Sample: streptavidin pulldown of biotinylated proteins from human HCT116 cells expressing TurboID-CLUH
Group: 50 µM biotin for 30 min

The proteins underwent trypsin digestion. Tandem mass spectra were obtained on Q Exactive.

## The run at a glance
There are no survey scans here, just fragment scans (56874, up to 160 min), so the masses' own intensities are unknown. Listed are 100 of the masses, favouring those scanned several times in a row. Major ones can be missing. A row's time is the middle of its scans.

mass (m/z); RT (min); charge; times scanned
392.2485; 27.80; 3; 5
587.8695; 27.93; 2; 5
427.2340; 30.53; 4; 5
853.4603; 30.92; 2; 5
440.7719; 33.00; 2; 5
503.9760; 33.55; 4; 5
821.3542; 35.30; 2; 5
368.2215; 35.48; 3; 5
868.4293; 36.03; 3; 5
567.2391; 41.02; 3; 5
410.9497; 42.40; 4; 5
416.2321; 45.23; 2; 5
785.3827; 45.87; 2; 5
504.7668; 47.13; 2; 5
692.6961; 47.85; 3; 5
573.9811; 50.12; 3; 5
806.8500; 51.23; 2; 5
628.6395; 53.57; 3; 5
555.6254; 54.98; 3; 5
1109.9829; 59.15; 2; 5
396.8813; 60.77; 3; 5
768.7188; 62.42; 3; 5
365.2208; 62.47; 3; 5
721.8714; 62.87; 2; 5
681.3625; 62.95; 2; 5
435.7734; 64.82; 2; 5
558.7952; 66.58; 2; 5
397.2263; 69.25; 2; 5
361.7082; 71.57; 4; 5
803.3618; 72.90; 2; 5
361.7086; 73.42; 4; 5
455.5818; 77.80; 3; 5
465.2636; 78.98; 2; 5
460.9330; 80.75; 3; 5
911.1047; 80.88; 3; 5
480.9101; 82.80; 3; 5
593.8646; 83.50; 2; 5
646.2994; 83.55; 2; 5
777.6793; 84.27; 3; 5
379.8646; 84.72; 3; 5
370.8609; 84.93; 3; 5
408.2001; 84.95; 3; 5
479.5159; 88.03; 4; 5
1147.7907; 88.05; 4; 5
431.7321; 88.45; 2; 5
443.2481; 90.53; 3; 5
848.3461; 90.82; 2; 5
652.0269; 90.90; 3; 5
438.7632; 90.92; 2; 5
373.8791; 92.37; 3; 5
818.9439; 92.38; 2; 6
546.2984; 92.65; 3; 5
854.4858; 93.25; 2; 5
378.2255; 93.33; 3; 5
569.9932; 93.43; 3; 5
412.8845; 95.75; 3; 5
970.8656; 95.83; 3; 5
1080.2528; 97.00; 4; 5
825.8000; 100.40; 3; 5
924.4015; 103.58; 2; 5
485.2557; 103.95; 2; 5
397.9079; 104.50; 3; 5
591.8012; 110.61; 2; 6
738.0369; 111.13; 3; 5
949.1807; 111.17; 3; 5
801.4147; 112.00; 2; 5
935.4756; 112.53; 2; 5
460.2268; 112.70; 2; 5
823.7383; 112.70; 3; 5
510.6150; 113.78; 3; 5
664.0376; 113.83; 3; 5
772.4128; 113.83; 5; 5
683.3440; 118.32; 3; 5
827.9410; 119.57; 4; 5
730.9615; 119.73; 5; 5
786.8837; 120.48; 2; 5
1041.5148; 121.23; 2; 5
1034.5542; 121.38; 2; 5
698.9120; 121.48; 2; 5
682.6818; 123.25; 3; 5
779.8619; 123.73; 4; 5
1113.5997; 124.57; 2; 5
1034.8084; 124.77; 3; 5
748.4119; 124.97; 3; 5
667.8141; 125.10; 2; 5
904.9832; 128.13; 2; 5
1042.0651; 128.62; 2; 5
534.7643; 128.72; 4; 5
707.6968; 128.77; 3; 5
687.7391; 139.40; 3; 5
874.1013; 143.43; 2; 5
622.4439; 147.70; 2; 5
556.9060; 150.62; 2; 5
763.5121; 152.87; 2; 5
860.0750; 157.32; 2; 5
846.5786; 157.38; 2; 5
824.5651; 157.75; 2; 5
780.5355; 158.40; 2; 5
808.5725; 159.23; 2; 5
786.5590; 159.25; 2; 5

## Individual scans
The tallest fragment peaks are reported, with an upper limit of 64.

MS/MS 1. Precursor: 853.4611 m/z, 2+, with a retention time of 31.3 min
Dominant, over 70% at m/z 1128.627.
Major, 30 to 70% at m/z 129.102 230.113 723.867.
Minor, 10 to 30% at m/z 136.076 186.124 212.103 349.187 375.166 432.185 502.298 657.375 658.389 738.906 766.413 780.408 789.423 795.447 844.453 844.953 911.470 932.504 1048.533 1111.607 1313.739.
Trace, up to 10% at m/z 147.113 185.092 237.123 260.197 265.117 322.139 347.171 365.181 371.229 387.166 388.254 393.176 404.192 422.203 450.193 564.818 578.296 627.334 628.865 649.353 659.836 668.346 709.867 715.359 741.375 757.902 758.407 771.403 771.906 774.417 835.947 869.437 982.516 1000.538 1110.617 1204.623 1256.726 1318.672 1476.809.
Peak identities: y1+ +K = 147.113 | y2+ +L = 260.197 | y3+ +Q = 388.254 | y4+ +N = 502.298 | y6+ +GV = 658.389 | y7+ +H = 795.447 | y8+ +H = 932.504 | y10+ +PV = 1128.627 | y10++ = 564.818 | y11+ +K = 1256.726 | y11++ = 628.865 | y12+ +G = 1313.739 | y12++ = 657.375 | y13+ +Y = 1476.809 | y13++ = 738.906 | y14++ +T = 789.423 | b3+ +GAT = 230.113 | b4+ +Y = 393.176 | b5+ +G = 450.193 | b6+ +K = 578.296 | b8+ +PV = 774.417 | b9+ +H = 911.470 | b10+ +H = 1048.533 | b12+ +GV = 1204.623 | b13+ +N = 1318.672 | b13++ = 659.836 | b14++ +Q = 723.867 | b15++ +L = 780.408 | y1-H2O+ = 129.102 | y3-NH3+ = 371.229 | y10-NH3+ = 1111.607 | b3-H2O+ = 212.103 | b4-H2O+ = 375.166 | b5-H2O+ = 432.185 | b14-NH3++ = 715.359 | b15-H2O++ = 771.403 | a4+ = 365.181 | a5+ = 422.203 | precursor-H2O++ = 844.453 | precursor-NH3++ = 844.953 | GK internal = 186.124 | TY-CO internal = 237.123 | TY internal = 265.117 | TYG internal = 322.139 | YGK internal = 349.187 | PVHHGV internal = 627.334 | immonium Y = 136.076 | b15-H2O++ iso1 = 771.906
Best hit: GATYGKPVHHGVNQLK, very high
Source protein: Large ribosomal subunit protein eL15 (RPL15, P61313)

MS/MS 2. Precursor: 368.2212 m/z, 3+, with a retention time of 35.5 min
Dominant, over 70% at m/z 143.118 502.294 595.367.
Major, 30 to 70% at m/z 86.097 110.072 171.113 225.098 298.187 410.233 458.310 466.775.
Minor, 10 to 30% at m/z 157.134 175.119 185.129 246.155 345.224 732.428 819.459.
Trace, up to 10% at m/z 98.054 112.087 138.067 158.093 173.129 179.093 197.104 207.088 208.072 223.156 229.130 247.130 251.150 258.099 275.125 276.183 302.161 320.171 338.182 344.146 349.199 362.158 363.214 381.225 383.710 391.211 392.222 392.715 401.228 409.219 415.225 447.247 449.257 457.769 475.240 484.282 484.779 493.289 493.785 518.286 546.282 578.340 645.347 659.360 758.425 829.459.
Peak identities: y1+ +R = 175.119 | y2+ +A = 246.155 | y3+ +V = 345.224 | y4+ +L = 458.310 | y5+ +H = 595.367 | y5++ = 298.187 | y6+ +H = 732.428 | y7+ +S = 819.459 | y7++ = 410.233 | y8++ +L = 466.775 | y9++ +A = 502.294 | b2+ +VA = 171.113 | b6+ = 645.347 | b7+ +L = 758.425 | y1-NH3+ = 158.093 | y2-NH3+ = 229.130 | y5-NH3+ = 578.340 | y7-H2O++ = 401.228 | y8-H2O++ = 457.769 | y9-H2O++ = 493.289 | y9-NH3++ = 493.785 | a2+ = 143.118 | AL-CO internal = 157.134 | AL internal = 185.129 | SH-CO internal = 197.104 | SH-H2O internal = 207.088 | HL-CO internal = 223.156 | SH internal = 225.098 | HH-CO internal = 247.130 | HL internal = 251.150 | HH internal = 275.125 | LSH-H2O internal = 320.171 | LSH internal = 338.182 | SHH-H2O internal = 344.146 | SHH internal = 362.158 | ALSH internal = 409.219 | LSHH internal = 475.240 | immonium L/I = 86.097 | immonium H = 110.072 | immonium R-NH3 = 112.087
Best hit: VALSHHLVAR, very high
Source protein: Clustered mitochondria protein homolog (CLUH, O75153)

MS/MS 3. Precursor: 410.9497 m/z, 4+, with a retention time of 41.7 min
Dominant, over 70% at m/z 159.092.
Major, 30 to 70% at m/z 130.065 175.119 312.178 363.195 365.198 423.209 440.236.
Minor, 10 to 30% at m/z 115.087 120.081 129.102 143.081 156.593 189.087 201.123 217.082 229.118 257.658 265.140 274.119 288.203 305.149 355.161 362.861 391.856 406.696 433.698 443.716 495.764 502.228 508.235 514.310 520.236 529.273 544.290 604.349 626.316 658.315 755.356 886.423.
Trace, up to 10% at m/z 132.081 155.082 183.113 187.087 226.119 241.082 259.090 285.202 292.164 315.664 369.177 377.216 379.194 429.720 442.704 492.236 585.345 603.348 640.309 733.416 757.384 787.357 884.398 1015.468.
Peak identities: y1+ +R = 175.119 | y2+ +H = 312.178 | y2++ = 156.593 | y3+ +Q = 440.236 | y4+ +W = 626.316 | y5+ +E = 755.356 | y6+ +E = 884.398 | y6++ = 442.704 | y7++ +V = 492.236 | b2+ +RK = 285.202 | b4+ +ED = 529.273 | b4++ = 265.140 | b5+ +E = 658.315 | b6+ +V = 757.384 | b6++ = 379.194 | b7+ +E = 886.423 | b7++ = 443.716 | b8+ +E = 1015.468 | b8++ = 508.235 | y3-NH3+ = 423.209 | y4-NH3++ = 305.149 | y5-H2O++ = 369.177 | y6-H2O++ = 433.698 | b5-H2O+ = 640.309 | precursor-NH3++++ = 406.696 | EV-CO internal = 201.123 | EV internal = 229.118 | EE-H2O internal = 241.082 | EE internal = 259.090 | immonium W = 159.092
Best hit: RKEDEVEEWQHR, very high
Source protein: Ezrin (EZR, P15311)

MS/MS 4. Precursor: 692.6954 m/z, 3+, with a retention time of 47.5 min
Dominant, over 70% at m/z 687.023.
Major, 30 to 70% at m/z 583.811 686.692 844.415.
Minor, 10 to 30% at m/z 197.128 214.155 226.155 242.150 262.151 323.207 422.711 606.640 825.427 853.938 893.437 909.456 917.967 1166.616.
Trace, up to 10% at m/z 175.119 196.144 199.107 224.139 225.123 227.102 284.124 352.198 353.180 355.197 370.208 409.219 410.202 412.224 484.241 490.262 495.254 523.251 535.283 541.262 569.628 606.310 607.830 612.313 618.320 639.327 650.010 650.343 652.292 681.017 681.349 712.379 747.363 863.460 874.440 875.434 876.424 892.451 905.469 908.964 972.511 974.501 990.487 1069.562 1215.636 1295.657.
Peak identities: y1+ +R = 175.119 | y2+ +S = 262.151 | y4+ +VE = 490.262 | y5+ +Q = 618.320 | y6+ +E = 747.363 | y7+ +P = 844.415 | y7++ = 422.711 | y8+ +K = 972.511 | y9+ +P = 1069.562 | y9++ = 535.283 | y10+ +P = 1166.616 | y10++ = 583.811 | y11+ +E = 1295.657 | y12++ +K = 712.379 | y14++ +PE = 825.427 | y15++ +G = 853.938 | y15+++ = 569.628 | y16++ +Q = 917.967 | y16+++ = 612.313 | y17++ +L = 974.501 | y17+++ = 650.010 | b2+ +QL = 242.150 | b3+ +Q = 370.208 | y11-H2O++ = 639.327 | y16-H2O++ = 908.964 | y16-NH3++ = 909.456 | b2-H2O+ = 224.139 | b2-NH3+ = 225.123 | b3-H2O+ = 352.198 | b3-NH3+ = 353.180 | b4-H2O+ = 409.219 | b4-NH3+ = 410.202 | b8-H2O+ = 892.451 | b8-NH3+ = 893.437 | b9-NH3+ = 990.487 | b9-H2O++ = 495.254 | b11-NH3+ = 1215.636 | b11-H2O++ = 607.830 | a2+ = 214.155 | precursor-H2O+++ = 686.692 | precursor-NH3+++ = 687.023 | PE-CO internal = 199.107 | PK internal = 226.155 | PE internal = 227.102 | GPE internal = 284.124 | PPK internal = 323.207 | PEK internal = 355.197 | PEKE internal = 484.241 | y17+++ iso1 = 650.343
Best hit: QLQGPEKEPPKPEQVESR, very high
Source protein: Perilipin-3 (PLIN3, O60664)

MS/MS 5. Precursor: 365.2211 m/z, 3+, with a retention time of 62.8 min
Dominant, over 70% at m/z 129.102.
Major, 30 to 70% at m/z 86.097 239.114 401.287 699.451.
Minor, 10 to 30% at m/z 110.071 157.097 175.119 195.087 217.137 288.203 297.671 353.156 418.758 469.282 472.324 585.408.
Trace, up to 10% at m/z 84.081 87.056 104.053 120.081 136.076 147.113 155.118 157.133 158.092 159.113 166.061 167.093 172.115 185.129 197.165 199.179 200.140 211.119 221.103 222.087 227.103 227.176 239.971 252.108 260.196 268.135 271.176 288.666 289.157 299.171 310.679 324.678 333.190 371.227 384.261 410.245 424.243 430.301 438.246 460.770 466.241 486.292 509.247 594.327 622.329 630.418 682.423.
Peak identities: y1+ +R = 175.119 | y2+ +L = 288.203 | y3+ +L = 401.287 | y4+ +A = 472.324 | y5+ +I = 585.408 | y6+ +N = 699.451 | y7++ +H = 418.758 | y8++ +T = 469.282 | b2+ +GV = 157.097 | b5+ +THN = 509.247 | b6+ +I = 622.329 | y1-NH3+ = 158.092 | y2-NH3+ = 271.176 | y3-NH3+ = 384.261 | y6-NH3+ = 682.423 | y7-NH3++ = 410.245 | y8-NH3++ = 460.770 | a2+ = 129.102 | IA-CO internal = 157.133 | IA internal = 185.129 | LL-CO internal = 199.179 | TH-CO internal = 211.119 | TH-H2O internal = 221.103 | LL internal = 227.176 | TH internal = 239.114 | HN internal = 252.108 | NIA internal = 299.171 | THN internal = 353.156 | THNI internal = 466.241 | immonium L/I = 86.097 | immonium N = 87.056 | immonium H = 110.071
Best hit: GVTHNIALLR, very high
Source protein: Propionyl-CoA carboxylase alpha chain, mitochondrial (PCCA, P05165)

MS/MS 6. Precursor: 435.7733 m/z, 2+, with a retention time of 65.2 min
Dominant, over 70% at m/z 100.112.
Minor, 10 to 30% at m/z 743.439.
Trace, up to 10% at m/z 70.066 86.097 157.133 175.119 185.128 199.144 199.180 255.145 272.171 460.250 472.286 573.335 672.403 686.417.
Peak identities: y1+ +R = 175.119 | y4+ +SPT = 460.250 | y5+ +I = 573.335 | y6+ +I = 686.417 | b2+ +AL = 185.128 | a2+ = 157.133 | immonium P = 70.066 | immonium L/I = 86.097
Best hit: ALIISPTR, low or ALILSPTR, low
Source protein: ATP-dependent RNA helicase DDX54 (DDX54, Q8TDD1) (or a close relative)

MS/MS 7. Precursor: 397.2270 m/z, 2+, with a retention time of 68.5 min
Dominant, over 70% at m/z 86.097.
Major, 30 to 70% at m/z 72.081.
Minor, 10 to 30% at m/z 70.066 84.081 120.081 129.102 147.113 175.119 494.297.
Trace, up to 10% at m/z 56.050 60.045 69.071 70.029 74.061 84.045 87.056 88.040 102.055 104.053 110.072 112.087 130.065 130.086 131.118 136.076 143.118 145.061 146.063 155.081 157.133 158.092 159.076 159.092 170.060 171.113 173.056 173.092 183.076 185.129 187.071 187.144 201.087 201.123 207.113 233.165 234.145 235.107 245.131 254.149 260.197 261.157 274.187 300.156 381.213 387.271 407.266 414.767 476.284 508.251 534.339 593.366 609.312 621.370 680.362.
Peak identities: y1+ +K = 147.113 | y2+ +S = 234.145 | y3+ +F = 381.213 | y4+ +L = 494.297 | y6+ +GE = 680.362 | b2+ +IG = 171.113 | b3+ +E = 300.156 | y1-H2O+ = 129.102 | y1-NH3+ = 130.086 | y4-H2O+ = 476.284 | a2+ = 143.118 | immonium S = 60.045 | immonium E-H2O = 84.045 | immonium K-NH3 = 84.081 | immonium L/I = 86.097 | immonium E = 102.055 | immonium F = 120.081
Best hit: IGELFSK, high
Source protein: DNA-dependent protein kinase catalytic subunit (PRKDC, P78527)

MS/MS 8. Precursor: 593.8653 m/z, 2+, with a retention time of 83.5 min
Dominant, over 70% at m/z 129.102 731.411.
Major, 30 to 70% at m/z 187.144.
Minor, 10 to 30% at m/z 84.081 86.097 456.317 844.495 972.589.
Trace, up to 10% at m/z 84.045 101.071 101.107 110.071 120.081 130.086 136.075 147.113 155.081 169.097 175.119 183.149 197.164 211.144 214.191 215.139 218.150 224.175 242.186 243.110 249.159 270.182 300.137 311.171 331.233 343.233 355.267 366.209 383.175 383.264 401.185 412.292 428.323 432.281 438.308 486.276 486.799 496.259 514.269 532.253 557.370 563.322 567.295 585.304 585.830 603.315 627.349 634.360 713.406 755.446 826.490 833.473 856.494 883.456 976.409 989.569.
Peak identities: y1+ +K = 147.113 | y2+ +A = 218.150 | y3+ +I = 331.233 | y4+ +T = 432.281 | y5+ +M = 563.322 | y6+ +A = 634.360 | y7+ +P = 731.411 | y7++ = 366.209 | y8+ +I = 844.495 | y9+ +K = 972.589 | y9++ = 486.799 | b2+ +TL = 215.139 | b3+ +K = 343.233 | b4+ +I = 456.317 | b7+ +PAM = 755.446 | b8+ +T = 856.494 | y1-H2O+ = 129.102 | y1-NH3+ = 130.086 | y7-H2O+ = 713.406 | y8-H2O+ = 826.490 | b4-H2O+ = 438.308 | a2+ = 187.144 | a4+ = 428.323 | PA internal = 169.097 | IP-CO internal = 183.149 | IP internal = 211.144 | LK-CO internal = 214.191 | LK internal = 242.186 | PAM internal = 300.137 | LKI internal = 355.267 | PAMT internal = 401.185 | PAMTI internal = 514.269 | PAMTIA internal = 585.304 | immonium K-NH3 = 84.081 | immonium L/I = 86.097 | immonium K = 101.107
Best hit: TLKIPAMTIAK, very high
Source protein: 60 kDa heat shock protein, mitochondrial (HSPD1, P10809)

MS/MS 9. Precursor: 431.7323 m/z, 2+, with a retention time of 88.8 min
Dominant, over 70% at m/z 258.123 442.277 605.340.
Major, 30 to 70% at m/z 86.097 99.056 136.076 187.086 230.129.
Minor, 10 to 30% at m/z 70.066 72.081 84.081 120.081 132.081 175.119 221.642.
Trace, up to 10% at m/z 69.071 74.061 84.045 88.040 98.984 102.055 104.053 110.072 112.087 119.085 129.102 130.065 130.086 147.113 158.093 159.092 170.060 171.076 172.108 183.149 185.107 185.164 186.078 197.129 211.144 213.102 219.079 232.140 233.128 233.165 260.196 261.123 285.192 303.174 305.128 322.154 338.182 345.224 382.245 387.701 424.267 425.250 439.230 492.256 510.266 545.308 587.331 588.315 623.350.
Peak identities: y1+ +R = 175.119 | y2+ +G = 232.140 | y3+ +L = 345.224 | y4+ +P = 442.277 | y4++ = 221.642 | y5+ +Y = 605.340 | y5++ = 303.174 | b2+ +AW = 258.123 | y1-NH3+ = 158.093 | y4-H2O+ = 424.267 | y4-NH3+ = 425.250 | y5-NH3+ = 588.315 | y6-NH3++ = 387.701 | a2+ = 230.129 | PL-CO internal = 183.149 | PL internal = 211.144 | YP-CO internal = 233.128 | YP internal = 261.123 | immonium P = 70.066 | immonium L/I = 86.097 | immonium R-NH3 = 112.087 | immonium Y = 136.076 | immonium W = 159.092
Best hit: AWYPLGR, very high
Source protein: Dolichyl-diphosphooligosaccharide--protein glycosyltransferase subunit STT3B (STT3B, Q8TCJ2) (or a close relative)

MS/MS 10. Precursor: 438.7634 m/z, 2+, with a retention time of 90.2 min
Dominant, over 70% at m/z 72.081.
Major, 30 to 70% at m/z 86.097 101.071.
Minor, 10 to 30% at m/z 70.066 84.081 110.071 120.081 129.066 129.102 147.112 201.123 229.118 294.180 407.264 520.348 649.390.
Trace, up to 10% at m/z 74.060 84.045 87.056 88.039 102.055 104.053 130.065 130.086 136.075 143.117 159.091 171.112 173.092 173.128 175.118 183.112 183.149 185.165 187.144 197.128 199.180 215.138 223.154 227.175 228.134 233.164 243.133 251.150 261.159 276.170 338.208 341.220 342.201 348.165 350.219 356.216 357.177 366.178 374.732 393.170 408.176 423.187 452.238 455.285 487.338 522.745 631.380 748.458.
Peak identities: y1+ +K = 147.112 | y2+ +F = 294.180 | y3+ +I = 407.264 | y4+ +I = 520.348 | y5+ +E = 649.390 | y6+ +V = 748.458 | y6++ = 374.732 | b2+ +GA = 129.066 | b3+ +V = 228.134 | b4+ +E = 357.177 | y1-H2O+ = 129.102 | y1-NH3+ = 130.086 | y2-H2O+ = 276.170 | y5-H2O+ = 631.380 | a2+ = 101.071 | AV-CO internal = 143.117 | AV internal = 171.112 | II-CO internal = 199.180 | VE-CO internal = 201.123 | EI-CO internal = 215.138 | II internal = 227.175 | VE internal = 229.118 | IF-CO internal = 233.164 | EI internal = 243.133 | IF internal = 261.159 | EII-H2O internal = 338.208 | VEI internal = 342.201 | EII internal = 356.216 | VEII internal = 455.285 | immonium V = 72.081 | immonium E-H2O = 84.045 | immonium K-NH3 = 84.081 | immonium L/I = 86.097 | immonium E = 102.055 | immonium F = 120.081
Best hit: GAVEIIFK, very high
Source protein: Propionyl-CoA carboxylase beta chain, mitochondrial (PCCB, P05166)

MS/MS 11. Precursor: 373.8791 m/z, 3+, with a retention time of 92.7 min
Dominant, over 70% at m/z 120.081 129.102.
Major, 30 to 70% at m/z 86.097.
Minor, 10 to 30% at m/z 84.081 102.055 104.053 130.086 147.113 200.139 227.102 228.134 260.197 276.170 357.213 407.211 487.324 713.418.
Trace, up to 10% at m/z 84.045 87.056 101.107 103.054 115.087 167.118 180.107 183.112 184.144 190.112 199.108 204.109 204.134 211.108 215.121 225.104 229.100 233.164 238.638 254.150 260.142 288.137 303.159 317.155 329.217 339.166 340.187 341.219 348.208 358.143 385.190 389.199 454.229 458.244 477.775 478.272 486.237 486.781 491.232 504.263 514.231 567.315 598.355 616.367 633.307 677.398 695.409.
Peak identities: y1+ +K = 147.113 | y2+ +I = 260.197 | y4+ +IN = 487.324 | y5+ +E = 616.367 | y6+ +P = 713.418 | y6++ = 357.213 | y8++ +KM = 486.781 | b2+ +FK = 276.170 | b3+ +M = 407.211 | b3++ = 204.109 | b4+ +P = 504.263 | b5+ +E = 633.307 | b5++ = 317.155 | y1-H2O+ = 129.102 | y1-NH3+ = 130.086 | y5-H2O+ = 598.355 | y6-H2O+ = 695.409 | y6-H2O++ = 348.208 | y8-H2O++ = 477.775 | y8-NH3++ = 478.272 | b3-H2O+ = 389.199 | PE-CO internal = 199.108 | IN-CO internal = 200.139 | PE internal = 227.102 | IN internal = 228.134 | MP internal = 229.100 | KM internal = 260.142 | PEI internal = 340.187 | INI internal = 341.219 | MPE internal = 358.143 | PEIN internal = 454.229 | KMPE internal = 486.237 | PEINI internal = 567.315 | immonium E-H2O = 84.045 | immonium K-NH3 = 84.081 | immonium L/I = 86.097 | immonium N = 87.056 | immonium K = 101.107 | immonium E = 102.055 | immonium M = 104.053 | immonium F = 120.081
Best hit: FKMPEINIK, very high
Source protein: Neuroblast differentiation-associated protein AHNAK (AHNAK, Q09666)

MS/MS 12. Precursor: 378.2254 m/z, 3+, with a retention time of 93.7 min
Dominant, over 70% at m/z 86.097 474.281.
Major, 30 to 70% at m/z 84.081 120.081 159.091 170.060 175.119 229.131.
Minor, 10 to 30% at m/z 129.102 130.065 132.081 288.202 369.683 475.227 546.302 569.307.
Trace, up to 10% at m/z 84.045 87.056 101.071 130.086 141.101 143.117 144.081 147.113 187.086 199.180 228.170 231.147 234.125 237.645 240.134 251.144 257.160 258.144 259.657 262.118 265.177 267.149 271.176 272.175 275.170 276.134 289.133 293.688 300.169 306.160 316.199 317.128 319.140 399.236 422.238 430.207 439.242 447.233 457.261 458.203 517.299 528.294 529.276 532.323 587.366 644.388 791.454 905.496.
Peak identities: y1+ +R = 175.119 | y2+ +L = 288.202 | y3+ +W = 474.281 | y3++ = 237.645 | y4+ +I = 587.366 | y5+ +G = 644.388 | y6+ +F = 791.454 | y7+ +N = 905.496 | y8++ +K = 517.299 | b2+ +VK = 228.170 | b5+ +NFG = 546.302 | y2-NH3+ = 271.176 | y3-NH3++ = 229.131 | b5-H2O+ = 528.294 | b5-NH3+ = 529.276 | NF-CO internal = 234.125 | NF internal = 262.118 | IW-CO internal = 272.175 | IW internal = 300.169 | NFG internal = 319.140 | KNFG internal = 447.233 | immonium K-NH3 = 84.081 | immonium L/I = 86.097 | immonium N = 87.056 | immonium F = 120.081 | immonium W = 159.091
Best hit: VKNFGIWLR, very high
Source protein: Large ribosomal subunit protein eL20 (RPL18A, Q02543)

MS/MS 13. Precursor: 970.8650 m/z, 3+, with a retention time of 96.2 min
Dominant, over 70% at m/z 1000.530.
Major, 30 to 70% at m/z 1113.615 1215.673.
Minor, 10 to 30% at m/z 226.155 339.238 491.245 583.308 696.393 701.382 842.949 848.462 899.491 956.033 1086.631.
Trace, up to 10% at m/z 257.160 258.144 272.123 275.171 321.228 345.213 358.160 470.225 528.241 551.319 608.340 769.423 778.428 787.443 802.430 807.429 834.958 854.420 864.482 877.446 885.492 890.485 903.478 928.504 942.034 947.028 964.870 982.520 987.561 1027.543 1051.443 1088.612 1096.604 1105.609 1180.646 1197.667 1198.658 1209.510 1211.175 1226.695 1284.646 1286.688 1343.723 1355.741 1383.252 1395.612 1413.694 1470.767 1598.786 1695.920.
Peak identities: y2+ +QK = 275.171 | y4+ +SE = 491.245 | y6+ +PI = 701.382 | y7+ +T = 802.430 | y8+ +T = 903.478 | y9+ +P = 1000.530 | y10+ +L = 1113.615 | y11+ +I = 1226.695 | y12+ +E = 1355.741 | y13+ +D = 1470.767 | y15+ +PK = 1695.920 | y15++ = 848.462 | y21++ = 1180.646 | y23++ +PD = 1286.688 | b2+ +KP = 226.155 | b3+ +L = 339.238 | b5+ +PD = 551.319 | b7+ +HV = 787.443 | b9+ +SI = 987.561 | b10+ +V = 1086.631 | b11+ +E = 1215.673 | b11++ = 608.340 | b14++ +PKD = 778.428 | b15++ +E = 842.949 | b16++ +I = 899.491 | b17++ +L = 956.033 | b20++ +PTT = 1105.609 | y2-H2O+ = 257.160 | y2-NH3+ = 258.144 | y9-H2O+ = 982.520 | b3-H2O+ = 321.228 | b11-H2O+ = 1197.667 | b16-H2O++ = 890.485 | b17-H2O++ = 947.028 | precursor-H2O+++ = 964.870 | DEI internal = 358.160 | EPKD internal = 470.225 | PKDEI internal = 583.308 | PKDEIL internal = 696.393
Best hit: KPLPDHVSIVEPKDEILPTTPISEQK, very high
Source protein: Small ribosomal subunit protein uS3 (RPS3, P23396)

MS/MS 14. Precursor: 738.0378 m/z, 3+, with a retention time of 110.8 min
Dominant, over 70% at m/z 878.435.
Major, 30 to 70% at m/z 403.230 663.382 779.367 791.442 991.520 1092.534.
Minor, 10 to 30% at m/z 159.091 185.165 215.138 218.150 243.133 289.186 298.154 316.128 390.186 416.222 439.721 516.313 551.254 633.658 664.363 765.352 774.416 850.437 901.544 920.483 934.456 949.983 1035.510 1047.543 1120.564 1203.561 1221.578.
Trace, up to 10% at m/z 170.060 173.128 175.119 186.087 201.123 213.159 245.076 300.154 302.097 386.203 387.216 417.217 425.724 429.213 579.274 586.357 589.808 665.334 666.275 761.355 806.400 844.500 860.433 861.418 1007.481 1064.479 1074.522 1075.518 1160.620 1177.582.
Peak identities: y2+ +AK = 218.150 | y3+ +A = 289.186 | y4+ +N = 403.230 | y5+ +I = 516.313 | y6+ +F = 663.382 | y7+ +Q = 791.442 | y8+ +E = 920.483 | y9+ +N[+0.9840] = 1035.510 | y10+ +G = 1092.534 | y11+ +E = 1221.578 | b3+ +LGE = 300.154 | b5+ +HN = 551.254 | b7+ +ID = 779.367 | b7++ = 390.186 | b8+ +V = 878.435 | b8++ = 439.721 | b9+ +L = 991.520 | b10+ +E = 1120.564 | b11+ +G = 1177.582 | y2-NH3+ = 201.123 | y4-NH3+ = 386.203 | y7-NH3+ = 774.416 | y10-H2O+ = 1074.522 | y11-H2O+ = 1203.561 | b7-H2O+ = 761.355 | b8-H2O+ = 860.433 | a8+ = 850.437 | VL-CO internal = 185.165 | NA internal = 186.087 | VL internal = 213.159 | LE-CO internal = 215.138 | LE internal = 243.133 | N[+0.9840]E internal = 245.076 | EGN[+0.9840] internal = 302.097
Best hit: LGEHNIDVLEGN[+0.9840]EQFINAAK, very high
Source protein: Trypsin (P00761, Sus scrofa), a common contaminant

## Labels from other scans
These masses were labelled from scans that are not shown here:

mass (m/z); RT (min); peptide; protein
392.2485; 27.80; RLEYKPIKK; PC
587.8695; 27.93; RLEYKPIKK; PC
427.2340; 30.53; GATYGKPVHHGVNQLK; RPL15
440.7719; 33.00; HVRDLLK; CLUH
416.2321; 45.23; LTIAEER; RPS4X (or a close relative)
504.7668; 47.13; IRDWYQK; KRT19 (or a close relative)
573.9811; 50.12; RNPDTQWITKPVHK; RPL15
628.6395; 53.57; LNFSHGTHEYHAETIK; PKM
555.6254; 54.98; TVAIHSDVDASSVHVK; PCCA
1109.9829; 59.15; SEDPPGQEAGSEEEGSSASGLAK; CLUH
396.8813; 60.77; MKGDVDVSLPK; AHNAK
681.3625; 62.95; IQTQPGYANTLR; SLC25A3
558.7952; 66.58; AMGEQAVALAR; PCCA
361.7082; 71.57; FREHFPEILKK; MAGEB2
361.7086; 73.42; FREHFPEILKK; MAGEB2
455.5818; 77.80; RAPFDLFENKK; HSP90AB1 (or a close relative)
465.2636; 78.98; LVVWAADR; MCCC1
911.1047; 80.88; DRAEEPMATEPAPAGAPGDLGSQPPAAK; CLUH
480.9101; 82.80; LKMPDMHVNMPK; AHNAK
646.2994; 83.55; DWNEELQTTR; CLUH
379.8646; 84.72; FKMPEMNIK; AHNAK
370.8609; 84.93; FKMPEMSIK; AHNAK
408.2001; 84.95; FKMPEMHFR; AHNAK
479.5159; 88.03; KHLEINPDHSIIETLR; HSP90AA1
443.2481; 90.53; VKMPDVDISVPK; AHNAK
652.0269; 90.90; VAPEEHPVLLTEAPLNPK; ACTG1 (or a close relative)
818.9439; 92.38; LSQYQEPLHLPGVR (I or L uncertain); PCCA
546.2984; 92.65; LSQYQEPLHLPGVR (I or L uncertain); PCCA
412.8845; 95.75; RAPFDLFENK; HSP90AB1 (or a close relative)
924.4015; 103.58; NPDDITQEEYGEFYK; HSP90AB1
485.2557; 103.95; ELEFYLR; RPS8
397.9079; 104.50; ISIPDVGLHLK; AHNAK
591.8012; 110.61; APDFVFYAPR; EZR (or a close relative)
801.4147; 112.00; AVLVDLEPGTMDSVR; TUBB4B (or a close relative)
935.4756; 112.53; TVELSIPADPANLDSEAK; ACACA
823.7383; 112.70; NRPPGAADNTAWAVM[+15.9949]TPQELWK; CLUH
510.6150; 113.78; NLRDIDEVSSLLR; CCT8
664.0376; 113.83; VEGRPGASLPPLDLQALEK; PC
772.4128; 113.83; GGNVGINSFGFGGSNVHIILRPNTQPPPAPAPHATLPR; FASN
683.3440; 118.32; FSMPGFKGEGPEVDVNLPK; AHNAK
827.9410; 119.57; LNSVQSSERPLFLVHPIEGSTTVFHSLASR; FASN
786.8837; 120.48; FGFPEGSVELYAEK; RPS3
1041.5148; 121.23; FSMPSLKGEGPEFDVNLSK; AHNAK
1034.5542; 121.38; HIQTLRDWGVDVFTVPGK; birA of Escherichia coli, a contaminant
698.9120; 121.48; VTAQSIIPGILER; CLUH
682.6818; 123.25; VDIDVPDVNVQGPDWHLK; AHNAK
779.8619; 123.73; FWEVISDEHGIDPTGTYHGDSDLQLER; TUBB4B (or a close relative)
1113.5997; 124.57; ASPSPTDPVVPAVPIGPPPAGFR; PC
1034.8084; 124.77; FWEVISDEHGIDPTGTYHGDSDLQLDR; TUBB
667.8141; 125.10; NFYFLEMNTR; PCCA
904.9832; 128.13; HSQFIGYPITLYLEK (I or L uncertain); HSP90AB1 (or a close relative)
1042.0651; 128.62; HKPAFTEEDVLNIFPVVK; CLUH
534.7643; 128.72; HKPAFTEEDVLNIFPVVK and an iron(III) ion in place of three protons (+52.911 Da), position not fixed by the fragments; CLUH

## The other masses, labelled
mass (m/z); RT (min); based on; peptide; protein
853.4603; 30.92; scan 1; GATYGKPVHHGVNQLK; RPL15
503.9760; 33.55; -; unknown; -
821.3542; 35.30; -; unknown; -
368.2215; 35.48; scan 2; VALSHHLVAR; CLUH
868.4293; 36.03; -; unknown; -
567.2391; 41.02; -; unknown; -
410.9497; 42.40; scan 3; RKEDEVEEWQHR; EZR
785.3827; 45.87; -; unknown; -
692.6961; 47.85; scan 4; QLQGPEKEPPKPEQVESR; PLIN3
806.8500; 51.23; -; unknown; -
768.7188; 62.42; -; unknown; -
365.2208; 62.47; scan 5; GVTHNIALLR; PCCA
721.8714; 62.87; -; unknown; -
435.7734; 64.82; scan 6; ALIISPTR (I or L uncertain); DDX54 (or a close relative)
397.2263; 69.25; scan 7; IGELFSK; PRKDC
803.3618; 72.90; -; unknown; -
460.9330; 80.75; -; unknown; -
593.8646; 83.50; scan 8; TLKIPAMTIAK; HSPD1
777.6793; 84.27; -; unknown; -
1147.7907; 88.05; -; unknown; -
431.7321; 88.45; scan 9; AWYPLGR; STT3B (or a close relative)
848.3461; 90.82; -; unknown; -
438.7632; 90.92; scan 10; GAVEIIFK; PCCB
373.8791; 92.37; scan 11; FKMPEINIK; AHNAK
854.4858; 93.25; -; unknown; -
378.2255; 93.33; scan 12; VKNFGIWLR; RPL18A
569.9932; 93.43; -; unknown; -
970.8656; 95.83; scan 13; KPLPDHVSIVEPKDEILPTTPISEQK; RPS3
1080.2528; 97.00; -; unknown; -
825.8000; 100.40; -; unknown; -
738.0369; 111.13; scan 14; LGEHNIDVLEGN[+0.9840]EQFINAAK; Trypsin (P00761) of Sus scrofa, a contaminant
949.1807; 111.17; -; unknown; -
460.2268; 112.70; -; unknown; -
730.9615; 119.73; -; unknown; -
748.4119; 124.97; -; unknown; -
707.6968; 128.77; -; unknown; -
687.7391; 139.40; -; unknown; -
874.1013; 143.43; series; probably a PEG-type polymer or detergent, in a series with steps of C2H4O; -
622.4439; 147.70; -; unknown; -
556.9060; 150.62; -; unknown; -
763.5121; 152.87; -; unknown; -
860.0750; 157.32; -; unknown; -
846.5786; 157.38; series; probably a PEG-type polymer or detergent, in a series with steps of C2H4O; -
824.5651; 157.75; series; probably a PEG-type polymer or detergent, in a series with steps of C2H4O; -
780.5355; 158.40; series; probably a PEG-type polymer or detergent, in a series with steps of C2H4O; -
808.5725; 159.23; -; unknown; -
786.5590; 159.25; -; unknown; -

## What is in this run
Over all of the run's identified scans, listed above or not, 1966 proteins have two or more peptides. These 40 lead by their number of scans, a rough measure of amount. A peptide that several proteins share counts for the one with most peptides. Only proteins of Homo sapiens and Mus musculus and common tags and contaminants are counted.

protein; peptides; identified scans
Neuroblast differentiation-associated protein AHNAK (AHNAK, Q09666); 410; 1749
Clustered mitochondria protein homolog (CLUH, O75153); 114; 1120
Pyruvate carboxylase, mitochondrial (PC, P11498); 75; 471
Propionyl-CoA carboxylase alpha chain, mitochondrial (PCCA, P05165); 63; 436
Fatty acid synthase (FASN, P49327); 103; 393
Acetyl-CoA carboxylase 1 (ACACA, Q13085); 132; 392
Plectin (PLEC, Q15149); 204; 346
Elongation factor 1-alpha 1 (EEF1A1, P68104) (or a close relative); 34; 314
Myosin-9 (MYH9, P35579); 113; 289
Keratin, type II cytoskeletal 8 (KRT8, P05787); 53; 267
Heat shock protein HSP 90-beta (HSP90AB1, P08238); 52; 257
Bifunctional ligase/repressor BirA (birA, P06709, Escherichia coli), a common contaminant; 19; 257
Microtubule-associated protein 4 (MAP4, P27816); 79; 246
Unconventional myosin-VI (MYO6, Q9UM54); 78; 234
DNA-dependent protein kinase catalytic subunit (PRKDC, P78527); 130; 233
60 kDa heat shock protein, mitochondrial (HSPD1, P10809); 50; 226
Ezrin (EZR, P15311); 51; 219
Methylcrotonoyl-CoA carboxylase subunit alpha, mitochondrial (MCCC1, Q96RQ3); 31; 219
Tubulin beta chain (TUBB, P07437); 30; 217
T-complex protein 1 subunit theta (CCT8, P50990); 46; 206
Actin, cytoplasmic 2 (ACTG1, P63261) (or a close relative); 25; 206
Tubulin alpha-1A chain (TUBA1A, Q71U36) (or a close relative); 26; 190
Cytoplasmic dynein 1 heavy chain 1 (DYNC1H1, Q14204); 123; 184
Filamin-A (FLNA, P21333); 70; 182
Keratin, type I cytoskeletal 19 (KRT19, P08727); 35; 171
Keratin, type I cytoskeletal 18 (KRT18, P05783); 42; 159
ATP synthase F(1) complex subunit alpha, mitochondrial (ATP5F1A, P25705); 39; 151
A-kinase anchor protein 12 (AKAP12, Q02952); 58; 143
Activating signal cointegrator 1 complex subunit 3 (ASCC3, Q8N3C0); 66; 130
Heat shock cognate 71 kDa protein (HSPA8, P11142); 33; 130
Bifunctional glutamate/proline--tRNA ligase (EPRS1, P07814); 62; 128
Stalled ribosome sensor GCN1 (GCN1, Q92616); 84; 127
Pyruvate kinase PKM (PKM, P14618); 29; 123
Streptavidin (P22629, Streptomyces avidinii), a common contaminant; 13; 119
Leucine-rich PPR motif-containing protein, mitochondrial (LRPPRC, P42704); 62; 115
Shootin-1 (SHTN1, A0MZ66); 44; 115
Sperm-associated antigen 5 (SPAG5, Q96R06); 42; 113
Serine/threonine-protein kinase PAK 2 (PAK2, Q13177); 26; 111
Protein AHNAK2 (AHNAK2, Q8IVF2); 65; 110
Eukaryotic translation initiation factor 4 gamma 1 (EIF4G1, Q04637); 44; 104